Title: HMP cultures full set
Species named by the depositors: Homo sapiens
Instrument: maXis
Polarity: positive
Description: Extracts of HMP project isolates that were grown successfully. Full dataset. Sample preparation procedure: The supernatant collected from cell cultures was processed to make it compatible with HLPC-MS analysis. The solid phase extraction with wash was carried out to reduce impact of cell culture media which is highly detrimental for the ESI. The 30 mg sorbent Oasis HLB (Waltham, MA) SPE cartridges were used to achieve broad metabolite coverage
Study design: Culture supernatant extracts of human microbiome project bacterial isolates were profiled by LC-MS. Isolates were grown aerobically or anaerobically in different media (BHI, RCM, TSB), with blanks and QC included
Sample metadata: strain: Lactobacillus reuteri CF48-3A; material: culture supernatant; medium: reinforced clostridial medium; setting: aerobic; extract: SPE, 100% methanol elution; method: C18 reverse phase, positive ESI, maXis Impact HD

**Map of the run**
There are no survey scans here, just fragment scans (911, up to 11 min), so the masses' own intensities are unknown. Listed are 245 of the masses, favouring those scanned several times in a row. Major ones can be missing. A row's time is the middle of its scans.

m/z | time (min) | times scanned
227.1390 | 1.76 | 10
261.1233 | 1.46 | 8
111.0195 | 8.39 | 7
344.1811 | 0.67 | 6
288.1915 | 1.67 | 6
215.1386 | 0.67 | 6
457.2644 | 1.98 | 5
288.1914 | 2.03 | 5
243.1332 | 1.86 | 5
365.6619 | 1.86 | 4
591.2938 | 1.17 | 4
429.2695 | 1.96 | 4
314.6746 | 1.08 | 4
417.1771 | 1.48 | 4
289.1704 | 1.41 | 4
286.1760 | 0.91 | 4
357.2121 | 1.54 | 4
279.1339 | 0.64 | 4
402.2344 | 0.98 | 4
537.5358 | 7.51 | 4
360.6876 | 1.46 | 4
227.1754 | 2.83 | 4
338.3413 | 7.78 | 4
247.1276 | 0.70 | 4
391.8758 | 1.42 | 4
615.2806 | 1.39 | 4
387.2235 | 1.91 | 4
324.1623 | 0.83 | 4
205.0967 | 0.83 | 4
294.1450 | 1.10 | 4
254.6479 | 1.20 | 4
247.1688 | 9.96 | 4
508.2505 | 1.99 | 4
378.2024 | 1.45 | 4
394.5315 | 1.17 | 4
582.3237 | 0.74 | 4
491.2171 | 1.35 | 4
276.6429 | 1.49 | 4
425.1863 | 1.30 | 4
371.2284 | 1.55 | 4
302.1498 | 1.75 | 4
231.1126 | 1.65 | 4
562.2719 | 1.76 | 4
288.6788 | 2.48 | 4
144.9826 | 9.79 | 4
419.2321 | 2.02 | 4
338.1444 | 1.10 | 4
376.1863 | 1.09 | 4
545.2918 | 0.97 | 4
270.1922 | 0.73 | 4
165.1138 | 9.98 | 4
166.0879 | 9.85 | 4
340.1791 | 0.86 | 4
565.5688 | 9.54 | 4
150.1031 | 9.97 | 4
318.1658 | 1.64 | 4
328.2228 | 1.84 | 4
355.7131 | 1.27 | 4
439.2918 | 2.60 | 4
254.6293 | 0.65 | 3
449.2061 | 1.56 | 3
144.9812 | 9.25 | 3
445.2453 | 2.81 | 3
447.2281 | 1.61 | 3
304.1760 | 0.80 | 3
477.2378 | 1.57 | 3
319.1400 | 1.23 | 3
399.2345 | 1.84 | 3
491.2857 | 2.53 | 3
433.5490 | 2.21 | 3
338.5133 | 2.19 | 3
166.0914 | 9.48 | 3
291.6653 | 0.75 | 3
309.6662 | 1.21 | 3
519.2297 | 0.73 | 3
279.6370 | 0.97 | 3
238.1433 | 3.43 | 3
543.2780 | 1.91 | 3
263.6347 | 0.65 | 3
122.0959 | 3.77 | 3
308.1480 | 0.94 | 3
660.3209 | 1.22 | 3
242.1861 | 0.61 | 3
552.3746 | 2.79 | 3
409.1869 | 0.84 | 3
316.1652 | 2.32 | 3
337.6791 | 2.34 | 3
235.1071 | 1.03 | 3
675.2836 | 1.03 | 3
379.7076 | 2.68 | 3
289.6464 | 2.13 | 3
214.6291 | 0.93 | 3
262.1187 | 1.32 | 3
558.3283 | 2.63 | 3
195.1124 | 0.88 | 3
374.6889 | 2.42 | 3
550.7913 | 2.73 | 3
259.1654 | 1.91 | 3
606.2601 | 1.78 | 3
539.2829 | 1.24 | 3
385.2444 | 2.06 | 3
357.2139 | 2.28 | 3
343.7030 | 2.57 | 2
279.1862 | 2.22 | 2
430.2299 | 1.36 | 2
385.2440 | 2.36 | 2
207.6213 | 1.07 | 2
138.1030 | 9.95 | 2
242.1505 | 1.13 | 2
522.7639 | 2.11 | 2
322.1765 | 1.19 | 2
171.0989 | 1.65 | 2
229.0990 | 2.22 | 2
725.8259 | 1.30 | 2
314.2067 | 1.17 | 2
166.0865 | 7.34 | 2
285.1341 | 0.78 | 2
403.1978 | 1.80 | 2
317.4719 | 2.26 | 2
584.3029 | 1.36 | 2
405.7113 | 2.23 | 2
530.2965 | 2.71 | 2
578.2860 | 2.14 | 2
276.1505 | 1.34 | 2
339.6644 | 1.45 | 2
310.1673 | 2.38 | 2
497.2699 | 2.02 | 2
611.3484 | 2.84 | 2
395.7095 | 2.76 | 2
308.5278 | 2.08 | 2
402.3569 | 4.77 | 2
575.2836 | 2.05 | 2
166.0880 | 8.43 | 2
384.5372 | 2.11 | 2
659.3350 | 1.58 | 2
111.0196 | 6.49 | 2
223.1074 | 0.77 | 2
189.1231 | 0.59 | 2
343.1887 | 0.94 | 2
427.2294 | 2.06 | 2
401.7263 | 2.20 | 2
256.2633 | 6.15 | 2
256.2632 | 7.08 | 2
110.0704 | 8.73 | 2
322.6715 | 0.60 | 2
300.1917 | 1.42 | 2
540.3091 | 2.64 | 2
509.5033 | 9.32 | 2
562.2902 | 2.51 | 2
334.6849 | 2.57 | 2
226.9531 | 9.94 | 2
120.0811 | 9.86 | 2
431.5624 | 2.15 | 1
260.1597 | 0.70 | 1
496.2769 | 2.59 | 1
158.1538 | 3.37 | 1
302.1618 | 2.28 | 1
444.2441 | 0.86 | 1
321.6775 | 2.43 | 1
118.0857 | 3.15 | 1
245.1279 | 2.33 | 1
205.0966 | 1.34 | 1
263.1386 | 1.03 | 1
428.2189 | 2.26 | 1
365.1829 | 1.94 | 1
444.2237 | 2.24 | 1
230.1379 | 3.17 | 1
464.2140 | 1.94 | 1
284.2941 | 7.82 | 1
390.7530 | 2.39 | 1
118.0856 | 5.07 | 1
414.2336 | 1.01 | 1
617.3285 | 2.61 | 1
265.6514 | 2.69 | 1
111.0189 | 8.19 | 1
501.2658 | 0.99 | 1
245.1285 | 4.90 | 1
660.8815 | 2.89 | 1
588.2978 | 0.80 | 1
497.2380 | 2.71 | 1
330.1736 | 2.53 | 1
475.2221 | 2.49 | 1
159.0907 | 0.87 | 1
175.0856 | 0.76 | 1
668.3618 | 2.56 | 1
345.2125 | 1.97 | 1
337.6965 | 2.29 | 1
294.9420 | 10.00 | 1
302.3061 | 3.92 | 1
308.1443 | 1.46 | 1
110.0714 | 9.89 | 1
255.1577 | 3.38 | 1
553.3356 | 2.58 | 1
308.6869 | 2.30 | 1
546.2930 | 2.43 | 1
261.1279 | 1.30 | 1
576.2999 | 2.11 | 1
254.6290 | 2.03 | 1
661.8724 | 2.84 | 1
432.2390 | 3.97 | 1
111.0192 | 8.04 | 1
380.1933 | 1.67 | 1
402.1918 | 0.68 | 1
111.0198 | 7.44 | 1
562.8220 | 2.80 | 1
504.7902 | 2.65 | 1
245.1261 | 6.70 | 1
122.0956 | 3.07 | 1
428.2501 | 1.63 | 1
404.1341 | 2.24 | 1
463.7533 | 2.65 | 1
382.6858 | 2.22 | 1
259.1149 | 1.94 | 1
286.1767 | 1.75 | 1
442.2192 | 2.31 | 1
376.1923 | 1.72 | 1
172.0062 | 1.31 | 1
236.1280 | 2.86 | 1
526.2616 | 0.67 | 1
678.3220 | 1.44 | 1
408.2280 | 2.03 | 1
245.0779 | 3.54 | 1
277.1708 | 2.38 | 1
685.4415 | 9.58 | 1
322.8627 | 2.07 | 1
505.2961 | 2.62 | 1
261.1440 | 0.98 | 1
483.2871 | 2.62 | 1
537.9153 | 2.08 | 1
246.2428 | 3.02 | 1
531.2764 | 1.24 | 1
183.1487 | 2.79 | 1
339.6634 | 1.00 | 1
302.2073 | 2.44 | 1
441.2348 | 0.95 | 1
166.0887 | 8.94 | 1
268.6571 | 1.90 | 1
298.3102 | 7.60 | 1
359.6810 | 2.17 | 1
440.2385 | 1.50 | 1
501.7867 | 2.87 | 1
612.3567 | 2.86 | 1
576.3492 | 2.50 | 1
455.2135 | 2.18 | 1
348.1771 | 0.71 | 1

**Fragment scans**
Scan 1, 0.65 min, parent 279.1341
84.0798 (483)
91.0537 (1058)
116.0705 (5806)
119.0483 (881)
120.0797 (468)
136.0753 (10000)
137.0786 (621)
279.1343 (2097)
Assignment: Neutral formula C14H18N2O4 ([M+H]+); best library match tyrosyl-proline, SMILES C1CCC(C(=O)O)N1C(=O)C(N)Cc1ccc(O)cc1.
Annotated peaks: 279.1343 = C14H19N2O4+ precursor | 136.0753 = C8H10NO+ tyrosine immonium | 119.0483 = C8H7O+ | 116.0705 = C5H10NO2+ from *N1CCCC1C(=O)O | 91.0537 = C7H7+ benzyl/tropylium | 84.0798 = C5H10N+

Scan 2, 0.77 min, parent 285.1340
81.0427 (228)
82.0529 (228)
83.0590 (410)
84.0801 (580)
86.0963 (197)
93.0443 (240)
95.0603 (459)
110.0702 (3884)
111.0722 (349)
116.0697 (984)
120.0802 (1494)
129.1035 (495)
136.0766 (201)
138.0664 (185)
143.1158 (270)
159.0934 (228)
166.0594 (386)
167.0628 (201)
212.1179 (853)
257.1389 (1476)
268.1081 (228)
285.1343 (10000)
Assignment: [M+H]+ of C15H16N4O2; a weak lead is CYCLO(-HIS-PHE), O=C1NC(Cc2cnc[nH]2)C(=O)NC1Cc1ccccc1 or something close to it. Estimated probability 0.61.
Annotated peaks: 285.1343 = C15H17N4O2+ precursor | 268.1081 = C15H14N3O2+ loss of NH3 | 257.1389 = C14H17N4O+ loss of CO | 212.1179 = C13H14N3+ loss of C2H3NO2 | 166.0594 = C7H8N3O2+ | 138.0664 = C6H8N3O+ | 116.0697 = C5H10NO2+ | 110.0702 = C5H8N3+ | 95.0603 = C5H7N2+ | 93.0443 = C5H5N2+ | 86.0963 = C5H12N+ | 84.0801 = C5H10N+ | 83.0590 = C4H7N2+

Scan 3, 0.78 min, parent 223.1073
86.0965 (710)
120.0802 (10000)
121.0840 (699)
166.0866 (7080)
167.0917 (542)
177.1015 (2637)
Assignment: [M+H]+, C11H14N2O3, NCC(=O)NC(Cc1ccccc1)C(=O)O, Glycyl-L-phenylalanine [level 2].
Annotated peaks: 177.1015 = C10H13N2O+ loss of CH2O2 | 166.0866 = C9H12NO2+ from *NC(Cc1ccccc1)C(=O)O

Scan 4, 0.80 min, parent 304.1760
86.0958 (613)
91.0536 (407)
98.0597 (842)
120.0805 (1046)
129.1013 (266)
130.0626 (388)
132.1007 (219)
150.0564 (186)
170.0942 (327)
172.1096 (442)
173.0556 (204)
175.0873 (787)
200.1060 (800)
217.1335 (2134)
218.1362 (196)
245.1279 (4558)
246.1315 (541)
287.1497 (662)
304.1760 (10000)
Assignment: [M+H]+ of C15H21N5O2; probably N=C(N)NCCCC1NC(=O)C(Cc2ccccc2)NC1=O or a near isomer. Estimated probability 0.73.
Annotated peaks: 304.1760 = C15H22N5O2+ precursor | 287.1497 = C15H19N4O2+ loss of NH3 | 245.1279 = C14H17N2O2+ loss of CH5N3 | 217.1335 = C13H17N2O+ loss of C2H5N3O | 200.1060 = C13H14NO+ | 170.0942 = C12H12N+ | 132.1007 = C6H14NO2+ | 98.0597 = C5H8NO+ | 91.0536 = C7H7+ | 86.0958 = C5H12N+

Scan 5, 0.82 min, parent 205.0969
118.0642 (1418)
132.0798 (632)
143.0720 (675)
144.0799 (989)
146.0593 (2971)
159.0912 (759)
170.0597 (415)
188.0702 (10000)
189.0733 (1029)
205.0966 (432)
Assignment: [M+H]+ of Tryptophan (C11H12N2O2); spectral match. C(=O)(O)C(N)Cc1c[nH]c2ccccc12 The isomer O=C(O)CNCc1c[nH]c2ccccc12 fits about as well.
Annotated peaks: 205.0966 = C11H13N2O2+ precursor | 188.0702 = C11H10NO2+ loss of NH3 | 170.0597 = C11H8NO+ loss of H2O + NH3 | 159.0912 = C10H11N2+ loss of CH2O2 | 146.0593 = C9H8NO+ loss of C2H5NO | 144.0799 = C10H10N+ loss of CH3NO2 | 132.0798 = C9H10N+ loss of C2H3NO2 | 118.0642 = C8H8N+ loss of C3H5NO2

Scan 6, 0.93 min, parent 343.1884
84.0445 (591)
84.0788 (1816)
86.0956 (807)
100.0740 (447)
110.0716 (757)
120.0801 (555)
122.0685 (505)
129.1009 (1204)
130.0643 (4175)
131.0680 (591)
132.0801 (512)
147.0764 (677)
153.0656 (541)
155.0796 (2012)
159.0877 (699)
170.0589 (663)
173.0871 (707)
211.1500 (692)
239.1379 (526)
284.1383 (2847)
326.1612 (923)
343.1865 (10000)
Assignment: [M+H]+ of C17H22N6O2; a weak lead is NC(N)=NCCCC1NC(=O)C(Cc2c[nH]c3ccccc23)NC1=O or something close to it. Estimated probability 0.54. Likely class: Indoles and derivatives. This scan alone may not settle the call.
Annotated peaks: 343.1865 = C17H23N6O2+ precursor | 326.1612 = C17H20N5O2+ loss of NH3 | 284.1383 = C16H18N3O2+ loss of CH5N3 | 239.1379 = C10H17N5O2+• | 170.0589 = C11H8NO+ | 159.0877 = C5H11N4O2+ | 153.0656 = C7H9N2O2+ | 132.0801 = C9H10N+ | 130.0643 = C9H8N+ | 110.0716 = C5H8N3+ | 86.0956 = C5H12N+ | 84.0445 = C4H6NO+

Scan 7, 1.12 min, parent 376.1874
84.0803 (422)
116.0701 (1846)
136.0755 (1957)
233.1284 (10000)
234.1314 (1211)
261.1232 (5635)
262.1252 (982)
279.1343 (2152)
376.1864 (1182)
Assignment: [M+H]+ of C19H25N3O5; probably Pro-Tyr-Pro, O=C(NC(Cc1ccc(O)cc1)C(=O)N1CCCC1C(=O)O)C1CCCN1 or a near isomer. Estimated probability 0.73.
Annotated peaks: 376.1864 = C19H26N3O5+ precursor | 261.1232 = C14H17N2O3+ | 233.1284 = C13H17N2O2+ | 136.0755 = C8H10NO+ | 116.0701 = C5H10NO2+ | 84.0803 = C5H10N+

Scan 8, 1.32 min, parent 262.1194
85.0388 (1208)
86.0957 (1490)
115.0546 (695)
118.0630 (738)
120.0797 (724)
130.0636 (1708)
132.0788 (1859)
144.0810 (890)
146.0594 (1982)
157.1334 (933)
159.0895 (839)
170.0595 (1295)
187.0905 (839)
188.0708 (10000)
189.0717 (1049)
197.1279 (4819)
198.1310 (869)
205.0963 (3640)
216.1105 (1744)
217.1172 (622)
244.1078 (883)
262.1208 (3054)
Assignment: [M+H]+ of C13H15N3O3; a weak lead is Glycyl-tryptophan, NCC(=O)NC(Cc1c[nH]c2ccccc12)C(=O)O or something close to it. Estimated probability 0.65. Likely class: Carboxylic acids and derivatives.
Annotated peaks: 244.1078 = C13H14N3O2+ loss of H2O | 216.1105 = C12H14N3O+ loss of CH2O2 | 205.0963 = C11H13N2O2+ loss of C2H3NO | 188.0708 = C11H10NO2+ loss of C2H6N2O | 170.0595 = C11H8NO+ loss of C2H8N2O2 | 146.0594 = C9H8NO+ | 144.0810 = C10H10N+ | 130.0636 = C9H8N+ | 115.0546 = C9H7+ | 86.0957 = C5H12N+ | 85.0388 = C3H5N2O+

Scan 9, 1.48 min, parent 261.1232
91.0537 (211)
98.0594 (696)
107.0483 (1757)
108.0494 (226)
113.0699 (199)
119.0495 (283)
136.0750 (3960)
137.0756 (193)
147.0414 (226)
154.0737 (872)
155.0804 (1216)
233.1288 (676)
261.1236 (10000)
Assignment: C14H16N2O3, [M+H]+: cyclo(tyrosyl-prolyl) or an isomer (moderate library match). O=C1C(Cc2ccc(O)cc2)N=C(O)C2CCCN12.
Annotated peaks: 261.1236 = C14H17N2O3+ precursor | 233.1288 = C13H17N2O2+ loss of CO | 155.0804 = C7H11N2O2+ | 154.0737 = C7H10N2O2+• | 136.0750 = C8H10NO+ | 119.0495 = C8H7O+ | 113.0699 = C5H9N2O+ | 107.0483 = C7H7O+ | 98.0594 = C5H8NO+ | 91.0537 = C7H7+

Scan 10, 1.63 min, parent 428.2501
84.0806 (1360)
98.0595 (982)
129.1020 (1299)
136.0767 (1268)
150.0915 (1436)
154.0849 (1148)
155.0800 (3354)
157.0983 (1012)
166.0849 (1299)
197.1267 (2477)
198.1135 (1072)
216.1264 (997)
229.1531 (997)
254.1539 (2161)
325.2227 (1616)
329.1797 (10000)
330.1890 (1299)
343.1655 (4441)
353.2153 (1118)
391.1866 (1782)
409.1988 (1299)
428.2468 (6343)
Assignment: [M+H]+ of C19H33N5O6; a weak lead is CC(C)C(N)C(=O)N1CCCC1C(=O)NCC(=O)NC(C(=O)NCC(=O)O)C(C)C or something close to it. Estimated probability 0.70. Likely class: Polypeptides.
Annotated peaks: 428.2468 = C19H34N5O6+ precursor | 353.2153 = C17H29N4O4+ loss of C2H5NO2 | 329.1797 = C14H25N4O5+ loss of C5H9NO | 325.2227 = C16H29N4O3+ | 254.1539 = C17H20NO+ | 229.1531 = C11H21N2O3+ | 198.1135 = C13H14N2+• | 197.1267 = C10H17N2O2+ | 166.0849 = C9H12NO2+ | 155.0800 = C7H11N2O2+ | 154.0849 = C8H12NO2+ | 150.0915 = C9H12NO+ | 98.0595 = C5H8NO+ | 84.0806 = C5H10N+

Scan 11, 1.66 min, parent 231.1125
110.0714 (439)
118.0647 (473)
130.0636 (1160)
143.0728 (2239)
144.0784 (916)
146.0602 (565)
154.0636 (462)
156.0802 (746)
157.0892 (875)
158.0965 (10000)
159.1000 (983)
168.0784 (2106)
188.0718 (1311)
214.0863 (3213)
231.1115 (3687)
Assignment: [M+H]+, C13H14N2O2, CC1NC(C(=O)O)Cc2c1[nH]c1ccccc21, Tetrahydroharman-3-carboxylic acid [level 2].
Annotated peaks: 231.1115 = C13H15N2O2+ precursor | 214.0863 = C13H12NO2+ loss of NH3 | 158.0965 = C11H12N+ loss of C2H3NO2 | 156.0802 = C11H10N+ loss of C2H5NO2 | 154.0636 = C11H8N+ loss of C2H7NO2 | 146.0602 = C9H8NO+ loss of C4H7NO | 143.0728 = C10H9N+• | 130.0636 = C9H8N+ indolylmethyl (quinolinium) | 118.0647 = C8H8N+

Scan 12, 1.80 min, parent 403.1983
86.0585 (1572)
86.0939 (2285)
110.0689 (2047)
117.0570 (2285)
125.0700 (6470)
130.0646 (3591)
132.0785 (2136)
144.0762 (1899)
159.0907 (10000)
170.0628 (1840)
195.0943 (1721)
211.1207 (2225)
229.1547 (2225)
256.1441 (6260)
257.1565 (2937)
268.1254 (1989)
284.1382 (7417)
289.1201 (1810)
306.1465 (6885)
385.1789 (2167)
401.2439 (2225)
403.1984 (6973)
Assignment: [M+H]+ of C20H26N4O5; a weak lead is CC(O)C(NC(=O)C(Cc1c[nH]c2ccccc12)NC(=O)C1CCCN1)C(=O)O or something close to it. Estimated probability 0.60.
Annotated peaks: 403.1984 = C20H27N4O5+ precursor | 289.1201 = C18H15N3O+• | 284.1382 = C16H18N3O2+ | 256.1441 = C15H18N3O+ | 229.1547 = C11H21N2O3+ | 211.1207 = C14H15N2+ | 159.0907 = C10H11N2+ | 144.0762 = C5H10N3O2+ | 130.0646 = C9H8N+ | 125.0700 = C6H9N2O+ | 117.0570 = C8H7N+•

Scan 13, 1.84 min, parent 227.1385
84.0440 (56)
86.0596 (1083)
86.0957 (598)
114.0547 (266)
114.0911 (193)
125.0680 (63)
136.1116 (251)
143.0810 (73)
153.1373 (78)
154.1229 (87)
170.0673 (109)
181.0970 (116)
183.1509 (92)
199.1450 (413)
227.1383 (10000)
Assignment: Putatively cyclo(L-Leu-L-4-Hyp) (C11H18N2O3, [M+H]+): CC(C)CC1NC(=O)C2CC(O)CN2C1=O No standard was run, so an isomer is possible.
Annotated peaks: 227.1383 = C11H19N2O3+ precursor | 153.1373 = C9H17N2+ loss of C2H2O3 | 143.0810 = C6H11N2O2+ loss of C5H8O | 136.1116 = C9H14N+ loss of C2H5NO3 | 114.0911 = C6H12NO+ | 114.0547 = C5H8NO2+ | 86.0957 = C5H12N+ | 86.0596 = C4H8NO+

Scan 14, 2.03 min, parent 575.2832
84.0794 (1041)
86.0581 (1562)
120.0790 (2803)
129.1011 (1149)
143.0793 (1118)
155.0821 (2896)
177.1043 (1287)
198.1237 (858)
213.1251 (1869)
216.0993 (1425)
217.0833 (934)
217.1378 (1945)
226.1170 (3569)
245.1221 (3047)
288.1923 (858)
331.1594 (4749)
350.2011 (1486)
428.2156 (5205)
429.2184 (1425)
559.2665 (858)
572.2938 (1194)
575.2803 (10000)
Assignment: [M+H]+ of C27H38N6O8; a weak lead is NC(=O)CCC(NC(=O)C1CCCN1C(=O)C1CCCN1C(=O)C(N)Cc1ccccc1)C(=O)NC(CO)C(=O)O or something close to it. Estimated probability 0.70. Likely class: Polypeptides. This scan alone may not settle the call.
Annotated peaks: 575.2803 = C27H39N6O8+ precursor | 428.2156 = C23H30N3O5+ | 350.2011 = C13H28N5O6+ | 331.1594 = C13H23N4O6+ | 245.1221 = C9H17N4O4+ | 226.1170 = C10H16N3O3+ | 84.0794 = C5H10N+

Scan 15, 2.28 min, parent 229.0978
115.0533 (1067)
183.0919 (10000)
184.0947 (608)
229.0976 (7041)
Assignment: [M+H]+ of C13H12N2O2, probably CC1=NC(C(=O)O)Cc2c1[nH]c1ccccc21. Estimated probability 0.71.
Annotated peaks: 229.0976 = C13H13N2O2+ precursor | 183.0919 = C12H11N2+ loss of CH2O2 | 115.0533 = C9H7+
Ranked candidates for C13H12N2O2 [M+H]+: CC1=NC(C(=O)O)Cc2c1[nH]c1ccccc21 0.71 | something else 0.29

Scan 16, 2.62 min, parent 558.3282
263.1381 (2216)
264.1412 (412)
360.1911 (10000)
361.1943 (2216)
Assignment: [M+H]+ of C29H43N5O6; probably CC(C)C(N)C(=O)NC(C(=O)N1CCCC1C(=O)N1CCCC1C(=O)NC(Cc1ccccc1)C(=O)O)C(C)C or a near isomer. Estimated probability 0.78.
Annotated peaks: 360.1911 = C19H26N3O4+ | 263.1381 = C14H19N2O3+

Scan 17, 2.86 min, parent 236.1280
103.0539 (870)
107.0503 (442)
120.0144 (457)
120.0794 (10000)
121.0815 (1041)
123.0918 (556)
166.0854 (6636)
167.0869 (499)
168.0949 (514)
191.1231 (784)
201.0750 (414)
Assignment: Level 2: Phe-C4:0 | C13H17NO3 | [M+H]+ | CCCC(=O)NC(Cc1ccccc1)C(=O)O.
Annotated peaks: 166.0854 = C9H12NO2+ from *NC(Cc1ccccc1)C(=O)O | 103.0539 = C8H7+

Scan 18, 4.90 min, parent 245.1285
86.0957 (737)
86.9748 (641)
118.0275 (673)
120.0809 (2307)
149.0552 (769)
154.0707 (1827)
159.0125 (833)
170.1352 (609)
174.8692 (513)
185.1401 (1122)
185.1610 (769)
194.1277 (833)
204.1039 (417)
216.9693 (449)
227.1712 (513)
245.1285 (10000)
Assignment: [M+H]+ of C14H16N2O2; a weak lead is cyclo(L-Phe-D-Pro), O=C1NC(Cc2ccccc2)C(=O)N2CCCC12 or something close to it.

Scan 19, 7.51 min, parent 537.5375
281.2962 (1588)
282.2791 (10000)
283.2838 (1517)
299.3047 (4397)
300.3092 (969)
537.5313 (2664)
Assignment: [M+H]+ of C34H68N2O2; a weak lead is N-[2-(hexadecanoylamino)ethyl]hexadecanamide, CCCCCCCCCCCCCCCC(=O)NCCNC(=O)CCCCCCCCCCCCCCC or something close to it. Estimated probability 0.68.
Annotated peaks: 537.5313 = C34H69N2O2+ precursor | 299.3047 = C18H39N2O+ | 282.2791 = C18H36NO+

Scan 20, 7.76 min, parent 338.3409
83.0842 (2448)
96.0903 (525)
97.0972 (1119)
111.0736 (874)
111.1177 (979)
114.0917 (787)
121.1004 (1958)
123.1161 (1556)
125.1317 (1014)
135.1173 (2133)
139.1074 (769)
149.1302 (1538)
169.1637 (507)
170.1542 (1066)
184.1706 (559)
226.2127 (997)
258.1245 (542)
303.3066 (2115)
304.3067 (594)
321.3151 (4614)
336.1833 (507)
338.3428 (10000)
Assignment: Likely the lipid FA 22:1 amide (C22H43NO, [M+H]+). Estimated probability 0.74.
Annotated peaks: 338.3428 = C22H44NO+ precursor | 321.3151 = C22H41O+ loss of NH3 | 170.1542 = C10H20NO+ | 135.1173 = C10H15+ | 125.1317 = C9H17+ | 123.1161 = C9H15+ | 121.1004 = C9H13+ | 114.0917 = C6H12NO+ | 83.0842 = C6H11+

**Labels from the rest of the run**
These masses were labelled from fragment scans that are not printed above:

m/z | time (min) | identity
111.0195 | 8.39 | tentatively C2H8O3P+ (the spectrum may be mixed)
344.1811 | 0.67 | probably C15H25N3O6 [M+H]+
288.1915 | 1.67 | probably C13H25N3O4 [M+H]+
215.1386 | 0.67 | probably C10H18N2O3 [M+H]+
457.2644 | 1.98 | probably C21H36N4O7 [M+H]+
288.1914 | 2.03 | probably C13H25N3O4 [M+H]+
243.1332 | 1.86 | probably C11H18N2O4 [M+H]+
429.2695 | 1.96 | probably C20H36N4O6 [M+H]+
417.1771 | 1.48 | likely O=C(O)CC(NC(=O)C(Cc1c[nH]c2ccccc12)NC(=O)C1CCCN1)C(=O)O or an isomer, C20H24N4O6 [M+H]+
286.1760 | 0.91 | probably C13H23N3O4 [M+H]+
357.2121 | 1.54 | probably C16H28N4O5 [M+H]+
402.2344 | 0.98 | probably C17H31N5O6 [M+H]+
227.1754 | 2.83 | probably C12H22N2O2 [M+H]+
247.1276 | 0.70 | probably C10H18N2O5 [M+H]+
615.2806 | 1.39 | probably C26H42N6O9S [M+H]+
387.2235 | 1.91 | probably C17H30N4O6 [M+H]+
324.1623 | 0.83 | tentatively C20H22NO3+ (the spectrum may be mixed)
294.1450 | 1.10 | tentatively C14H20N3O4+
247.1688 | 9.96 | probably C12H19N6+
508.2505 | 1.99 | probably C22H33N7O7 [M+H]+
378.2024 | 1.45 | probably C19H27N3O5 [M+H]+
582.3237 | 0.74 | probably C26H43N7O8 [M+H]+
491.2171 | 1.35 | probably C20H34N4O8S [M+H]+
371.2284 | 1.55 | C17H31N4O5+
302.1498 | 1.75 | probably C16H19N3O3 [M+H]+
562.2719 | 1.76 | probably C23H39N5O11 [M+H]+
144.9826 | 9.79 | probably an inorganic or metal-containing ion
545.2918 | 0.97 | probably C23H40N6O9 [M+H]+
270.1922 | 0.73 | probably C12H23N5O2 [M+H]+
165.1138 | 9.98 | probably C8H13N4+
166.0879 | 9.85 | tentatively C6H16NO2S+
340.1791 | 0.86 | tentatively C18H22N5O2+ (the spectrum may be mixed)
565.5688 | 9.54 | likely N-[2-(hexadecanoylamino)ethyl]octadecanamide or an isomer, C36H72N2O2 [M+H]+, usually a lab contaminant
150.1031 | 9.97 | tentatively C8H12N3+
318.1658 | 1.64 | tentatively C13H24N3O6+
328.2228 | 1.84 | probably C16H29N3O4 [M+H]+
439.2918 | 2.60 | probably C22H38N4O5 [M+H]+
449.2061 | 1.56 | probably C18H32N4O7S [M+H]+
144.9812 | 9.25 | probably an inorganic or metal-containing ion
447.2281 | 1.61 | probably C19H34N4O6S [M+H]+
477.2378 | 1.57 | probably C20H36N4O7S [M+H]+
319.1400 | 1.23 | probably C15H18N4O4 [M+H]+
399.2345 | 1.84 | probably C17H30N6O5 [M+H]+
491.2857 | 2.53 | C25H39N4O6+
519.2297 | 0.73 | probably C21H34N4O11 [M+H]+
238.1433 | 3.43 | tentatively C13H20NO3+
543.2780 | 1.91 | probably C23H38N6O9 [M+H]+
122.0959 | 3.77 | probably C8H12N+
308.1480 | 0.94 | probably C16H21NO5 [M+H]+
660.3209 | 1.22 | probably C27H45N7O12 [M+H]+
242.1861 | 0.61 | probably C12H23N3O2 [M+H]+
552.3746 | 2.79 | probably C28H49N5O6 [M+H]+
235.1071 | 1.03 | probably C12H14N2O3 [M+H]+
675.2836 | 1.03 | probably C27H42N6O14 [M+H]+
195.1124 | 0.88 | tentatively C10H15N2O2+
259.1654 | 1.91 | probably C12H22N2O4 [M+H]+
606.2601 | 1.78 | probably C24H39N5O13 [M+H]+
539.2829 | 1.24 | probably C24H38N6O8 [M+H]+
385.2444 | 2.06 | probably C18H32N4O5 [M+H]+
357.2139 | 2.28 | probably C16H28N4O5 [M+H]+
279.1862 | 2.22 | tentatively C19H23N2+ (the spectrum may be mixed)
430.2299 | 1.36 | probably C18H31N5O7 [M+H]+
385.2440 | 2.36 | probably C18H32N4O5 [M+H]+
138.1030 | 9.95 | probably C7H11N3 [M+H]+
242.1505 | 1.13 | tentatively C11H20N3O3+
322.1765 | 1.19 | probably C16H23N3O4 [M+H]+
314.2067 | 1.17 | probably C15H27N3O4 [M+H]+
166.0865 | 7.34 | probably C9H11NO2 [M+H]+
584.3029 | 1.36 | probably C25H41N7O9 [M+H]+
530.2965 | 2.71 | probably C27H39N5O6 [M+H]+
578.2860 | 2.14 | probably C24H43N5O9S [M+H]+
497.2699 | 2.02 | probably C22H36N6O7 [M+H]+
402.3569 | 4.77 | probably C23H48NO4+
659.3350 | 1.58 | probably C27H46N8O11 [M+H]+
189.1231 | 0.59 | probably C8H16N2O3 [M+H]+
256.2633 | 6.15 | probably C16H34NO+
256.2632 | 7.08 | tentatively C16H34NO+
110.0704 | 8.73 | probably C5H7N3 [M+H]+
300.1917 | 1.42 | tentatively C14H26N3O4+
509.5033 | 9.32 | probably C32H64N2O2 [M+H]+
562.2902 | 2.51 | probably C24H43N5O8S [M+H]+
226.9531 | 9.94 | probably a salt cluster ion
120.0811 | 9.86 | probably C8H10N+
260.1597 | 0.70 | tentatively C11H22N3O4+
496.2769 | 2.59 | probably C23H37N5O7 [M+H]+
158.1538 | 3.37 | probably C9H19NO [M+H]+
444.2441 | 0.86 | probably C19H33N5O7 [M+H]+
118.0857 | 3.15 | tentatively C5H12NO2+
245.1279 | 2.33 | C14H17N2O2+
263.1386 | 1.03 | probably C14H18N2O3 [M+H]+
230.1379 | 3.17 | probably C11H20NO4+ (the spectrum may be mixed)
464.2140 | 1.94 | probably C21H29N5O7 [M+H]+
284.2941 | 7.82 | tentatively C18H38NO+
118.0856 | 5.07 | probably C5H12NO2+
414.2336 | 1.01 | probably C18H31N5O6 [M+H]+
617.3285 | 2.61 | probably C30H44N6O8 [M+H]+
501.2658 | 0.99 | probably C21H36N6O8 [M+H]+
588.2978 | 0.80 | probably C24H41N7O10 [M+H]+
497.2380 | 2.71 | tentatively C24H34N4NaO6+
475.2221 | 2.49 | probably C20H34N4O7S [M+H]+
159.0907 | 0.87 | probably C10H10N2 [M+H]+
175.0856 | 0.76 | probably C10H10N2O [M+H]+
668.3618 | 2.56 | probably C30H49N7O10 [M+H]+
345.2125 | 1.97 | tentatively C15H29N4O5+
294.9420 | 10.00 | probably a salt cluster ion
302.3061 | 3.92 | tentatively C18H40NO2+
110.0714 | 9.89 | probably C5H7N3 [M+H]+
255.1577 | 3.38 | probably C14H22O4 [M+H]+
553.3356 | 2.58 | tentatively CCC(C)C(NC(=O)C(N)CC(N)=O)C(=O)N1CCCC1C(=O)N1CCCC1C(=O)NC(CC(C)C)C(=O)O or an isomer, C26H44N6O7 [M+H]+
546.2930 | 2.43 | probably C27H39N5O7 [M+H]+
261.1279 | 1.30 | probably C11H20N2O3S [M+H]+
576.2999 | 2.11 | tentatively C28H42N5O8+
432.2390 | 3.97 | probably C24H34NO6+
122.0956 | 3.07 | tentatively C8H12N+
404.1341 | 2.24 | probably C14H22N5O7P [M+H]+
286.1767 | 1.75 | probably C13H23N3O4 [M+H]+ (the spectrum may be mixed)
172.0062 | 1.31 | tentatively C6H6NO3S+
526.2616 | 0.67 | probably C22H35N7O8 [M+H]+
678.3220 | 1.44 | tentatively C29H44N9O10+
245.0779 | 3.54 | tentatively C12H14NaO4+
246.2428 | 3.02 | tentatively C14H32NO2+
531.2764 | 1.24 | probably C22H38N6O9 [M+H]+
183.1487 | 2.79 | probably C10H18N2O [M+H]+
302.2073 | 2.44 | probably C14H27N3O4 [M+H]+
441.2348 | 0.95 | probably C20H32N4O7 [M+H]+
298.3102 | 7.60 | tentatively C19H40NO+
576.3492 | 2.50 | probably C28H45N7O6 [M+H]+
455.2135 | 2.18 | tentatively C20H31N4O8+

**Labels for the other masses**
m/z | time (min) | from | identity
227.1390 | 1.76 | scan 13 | putatively cyclo(L-Leu-L-4-Hyp) or an isomer, C11H18N2O3 [M+H]+
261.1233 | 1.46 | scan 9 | tentatively cyclo(tyrosyl-prolyl) or an isomer, C14H16N2O3 [M+H]+
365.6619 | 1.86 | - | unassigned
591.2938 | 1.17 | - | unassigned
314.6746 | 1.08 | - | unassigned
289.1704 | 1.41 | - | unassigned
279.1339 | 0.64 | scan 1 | putatively tyrosyl-proline, C14H18N2O4 [M+H]+
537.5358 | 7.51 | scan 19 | tentatively N-[2-(hexadecanoylamino)ethyl]hexadecanamide or an isomer, C34H68N2O2 [M+H]+, usually a lab contaminant
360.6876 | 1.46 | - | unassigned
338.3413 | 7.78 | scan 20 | likely FA 22:1 amide, C22H43NO [M+H]+, usually a lab contaminant
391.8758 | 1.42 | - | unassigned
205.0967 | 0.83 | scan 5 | putatively Tryptophan or an isomer, C11H12N2O2 [M+H]+
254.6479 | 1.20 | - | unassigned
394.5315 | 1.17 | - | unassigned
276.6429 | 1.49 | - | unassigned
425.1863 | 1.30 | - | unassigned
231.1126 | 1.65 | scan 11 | putatively Tetrahydroharman-3-carboxylic acid, C13H14N2O2 [M+H]+
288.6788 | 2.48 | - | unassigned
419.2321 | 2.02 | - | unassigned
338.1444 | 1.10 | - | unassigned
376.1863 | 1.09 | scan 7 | likely Pro-Tyr-Pro or an isomer, C19H25N3O5 [M+H]+
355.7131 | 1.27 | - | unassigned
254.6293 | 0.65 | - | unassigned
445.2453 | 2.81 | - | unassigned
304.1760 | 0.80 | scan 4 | likely N=C(N)NCCCC1NC(=O)C(Cc2ccccc2)NC1=O or an isomer, C15H21N5O2 [M+H]+
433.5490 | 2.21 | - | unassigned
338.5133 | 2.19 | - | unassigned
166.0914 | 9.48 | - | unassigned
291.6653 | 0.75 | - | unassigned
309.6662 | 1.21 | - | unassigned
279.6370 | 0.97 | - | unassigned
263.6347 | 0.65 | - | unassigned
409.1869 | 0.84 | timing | probably [2M+H]+ of the molecule that gives 205.0967 (putatively Tryptophan or an isomer)
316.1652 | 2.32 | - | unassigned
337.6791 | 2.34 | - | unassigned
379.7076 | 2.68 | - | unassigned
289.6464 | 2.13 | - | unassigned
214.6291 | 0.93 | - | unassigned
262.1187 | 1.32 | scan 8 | tentatively Glycyl-tryptophan or an isomer, C13H15N3O3 [M+H]+
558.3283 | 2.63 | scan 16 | likely CC(C)C(N)C(=O)NC(C(=O)N1CCCC1C(=O)N1CCCC1C(=O)NC(Cc1ccccc1)C(=O)O)C(C)C or an isomer, C29H43N5O6 [M+H]+
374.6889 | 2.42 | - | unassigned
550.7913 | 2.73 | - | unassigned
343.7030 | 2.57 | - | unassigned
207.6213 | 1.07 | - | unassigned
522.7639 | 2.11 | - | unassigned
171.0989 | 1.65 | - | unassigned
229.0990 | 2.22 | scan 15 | likely CC1=NC(C(=O)O)Cc2c1[nH]c1ccccc21, C13H12N2O2 [M+H]+
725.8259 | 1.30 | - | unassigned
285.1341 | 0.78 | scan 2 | tentatively CYCLO(-HIS-PHE) or an isomer, C15H16N4O2 [M+H]+
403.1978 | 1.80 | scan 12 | tentatively CC(O)C(NC(=O)C(Cc1c[nH]c2ccccc12)NC(=O)C1CCCN1)C(=O)O or an isomer, C20H26N4O5 [M+H]+
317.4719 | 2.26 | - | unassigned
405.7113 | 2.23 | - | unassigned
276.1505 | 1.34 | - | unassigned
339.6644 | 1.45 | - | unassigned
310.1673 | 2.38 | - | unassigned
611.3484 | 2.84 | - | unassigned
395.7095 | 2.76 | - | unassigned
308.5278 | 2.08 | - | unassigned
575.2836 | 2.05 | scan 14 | tentatively NC(=O)CCC(NC(=O)C1CCCN1C(=O)C1CCCN1C(=O)C(N)Cc1ccccc1)C(=O)NC(CO)C(=O)O or an isomer, C27H38N6O8 [M+H]+
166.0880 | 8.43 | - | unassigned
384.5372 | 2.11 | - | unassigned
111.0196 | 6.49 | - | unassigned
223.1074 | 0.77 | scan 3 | putatively Glycyl-L-phenylalanine, C11H14N2O3 [M+H]+
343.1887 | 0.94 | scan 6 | tentatively NC(N)=NCCCC1NC(=O)C(Cc2c[nH]c3ccccc23)NC1=O or an isomer, C17H22N6O2 [M+H]+
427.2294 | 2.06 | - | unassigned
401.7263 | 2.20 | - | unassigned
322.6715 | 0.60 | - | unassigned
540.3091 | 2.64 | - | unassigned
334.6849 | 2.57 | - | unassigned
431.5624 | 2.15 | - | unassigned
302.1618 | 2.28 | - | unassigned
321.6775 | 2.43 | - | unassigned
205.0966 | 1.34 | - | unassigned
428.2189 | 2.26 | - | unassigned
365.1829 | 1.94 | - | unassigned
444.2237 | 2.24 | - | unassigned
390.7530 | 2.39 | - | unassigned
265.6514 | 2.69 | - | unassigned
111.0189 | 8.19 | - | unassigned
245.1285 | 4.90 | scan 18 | tentatively cyclo(L-Phe-D-Pro) or an isomer, C14H16N2O2 [M+H]+
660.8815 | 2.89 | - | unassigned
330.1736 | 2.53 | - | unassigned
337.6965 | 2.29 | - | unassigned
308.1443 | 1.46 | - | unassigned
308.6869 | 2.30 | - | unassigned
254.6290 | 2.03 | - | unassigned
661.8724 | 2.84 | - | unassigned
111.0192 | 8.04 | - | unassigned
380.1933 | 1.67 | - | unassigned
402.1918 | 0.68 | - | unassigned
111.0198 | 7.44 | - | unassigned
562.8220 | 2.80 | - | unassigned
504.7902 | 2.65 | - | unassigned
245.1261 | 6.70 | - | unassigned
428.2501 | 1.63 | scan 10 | tentatively CC(C)C(N)C(=O)N1CCCC1C(=O)NCC(=O)NC(C(=O)NCC(=O)O)C(C)C or an isomer, C19H33N5O6 [M+H]+
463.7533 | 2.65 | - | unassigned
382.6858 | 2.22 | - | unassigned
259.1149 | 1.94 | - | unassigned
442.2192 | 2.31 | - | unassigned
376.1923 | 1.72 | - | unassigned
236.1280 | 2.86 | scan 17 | putatively Phe-C4:0, C13H17NO3 [M+H]+
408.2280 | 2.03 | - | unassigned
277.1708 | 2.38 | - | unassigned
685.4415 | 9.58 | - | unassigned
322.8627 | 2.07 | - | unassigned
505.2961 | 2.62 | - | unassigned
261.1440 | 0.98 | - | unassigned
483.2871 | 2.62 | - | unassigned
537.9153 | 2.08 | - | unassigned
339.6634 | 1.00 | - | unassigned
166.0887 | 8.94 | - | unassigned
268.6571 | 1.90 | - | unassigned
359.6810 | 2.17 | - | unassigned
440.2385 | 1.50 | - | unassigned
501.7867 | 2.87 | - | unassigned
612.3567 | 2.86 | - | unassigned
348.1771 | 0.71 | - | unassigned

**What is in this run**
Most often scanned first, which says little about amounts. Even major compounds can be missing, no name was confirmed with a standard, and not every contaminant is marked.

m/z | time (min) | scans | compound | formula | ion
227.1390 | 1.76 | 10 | putatively cyclo(L-Leu-L-4-Hyp) or an isomer | C11H18N2O3 | [M+H]+
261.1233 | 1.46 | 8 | tentatively cyclo(tyrosyl-prolyl) or an isomer | C14H16N2O3 | [M+H]+
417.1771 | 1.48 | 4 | likely O=C(O)CC(NC(=O)C(Cc1c[nH]c2ccccc12)NC(=O)C1CCCN1)C(=O)O or an isomer | C20H24N4O6 | [M+H]+
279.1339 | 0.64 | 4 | putatively tyrosyl-proline | C14H18N2O4 | [M+H]+
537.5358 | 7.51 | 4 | tentatively N-[2-(hexadecanoylamino)ethyl]hexadecanamide or an isomer, usually a lab contaminant | C34H68N2O2 | [M+H]+
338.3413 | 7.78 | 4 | likely FA 22:1 amide, usually a lab contaminant | C22H43NO | [M+H]+
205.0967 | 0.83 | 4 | putatively Tryptophan or an isomer | C11H12N2O2 | [M+H]+
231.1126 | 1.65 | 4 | putatively Tetrahydroharman-3-carboxylic acid | C13H14N2O2 | [M+H]+
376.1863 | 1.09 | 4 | likely Pro-Tyr-Pro or an isomer | C19H25N3O5 | [M+H]+
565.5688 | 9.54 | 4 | likely N-[2-(hexadecanoylamino)ethyl]octadecanamide or an isomer, usually a lab contaminant | C36H72N2O2 | [M+H]+
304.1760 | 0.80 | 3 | likely N=C(N)NCCCC1NC(=O)C(Cc2ccccc2)NC1=O or an isomer | C15H21N5O2 | [M+H]+
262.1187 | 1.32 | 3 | tentatively Glycyl-tryptophan or an isomer | C13H15N3O3 | [M+H]+
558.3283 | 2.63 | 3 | likely CC(C)C(N)C(=O)NC(C(=O)N1CCCC1C(=O)N1CCCC1C(=O)NC(Cc1ccccc1)C(=O)O)C(C)C or an isomer | C29H43N5O6 | [M+H]+
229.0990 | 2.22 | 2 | likely CC1=NC(C(=O)O)Cc2c1[nH]c1ccccc21 | C13H12N2O2 | [M+H]+
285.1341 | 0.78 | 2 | tentatively CYCLO(-HIS-PHE) or an isomer | C15H16N4O2 | [M+H]+
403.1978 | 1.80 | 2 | tentatively CC(O)C(NC(=O)C(Cc1c[nH]c2ccccc12)NC(=O)C1CCCN1)C(=O)O or an isomer | C20H26N4O5 | [M+H]+
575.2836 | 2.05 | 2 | tentatively NC(=O)CCC(NC(=O)C1CCCN1C(=O)C1CCCN1C(=O)C(N)Cc1ccccc1)C(=O)NC(CO)C(=O)O or an isomer | C27H38N6O8 | [M+H]+
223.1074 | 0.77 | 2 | putatively Glycyl-L-phenylalanine | C11H14N2O3 | [M+H]+
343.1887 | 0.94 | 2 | tentatively NC(N)=NCCCC1NC(=O)C(Cc2c[nH]c3ccccc23)NC1=O or an isomer | C17H22N6O2 | [M+H]+
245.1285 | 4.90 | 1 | tentatively cyclo(L-Phe-D-Pro) or an isomer | C14H16N2O2 | [M+H]+
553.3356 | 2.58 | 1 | tentatively CCC(C)C(NC(=O)C(N)CC(N)=O)C(=O)N1CCCC1C(=O)N1CCCC1C(=O)NC(CC(C)C)C(=O)O or an isomer | C26H44N6O7 | [M+H]+
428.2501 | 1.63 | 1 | tentatively CC(C)C(N)C(=O)N1CCCC1C(=O)NCC(=O)NC(C(=O)NCC(=O)O)C(C)C or an isomer | C19H33N5O6 | [M+H]+
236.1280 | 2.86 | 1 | putatively Phe-C4:0 | C13H17NO3 | [M+H]+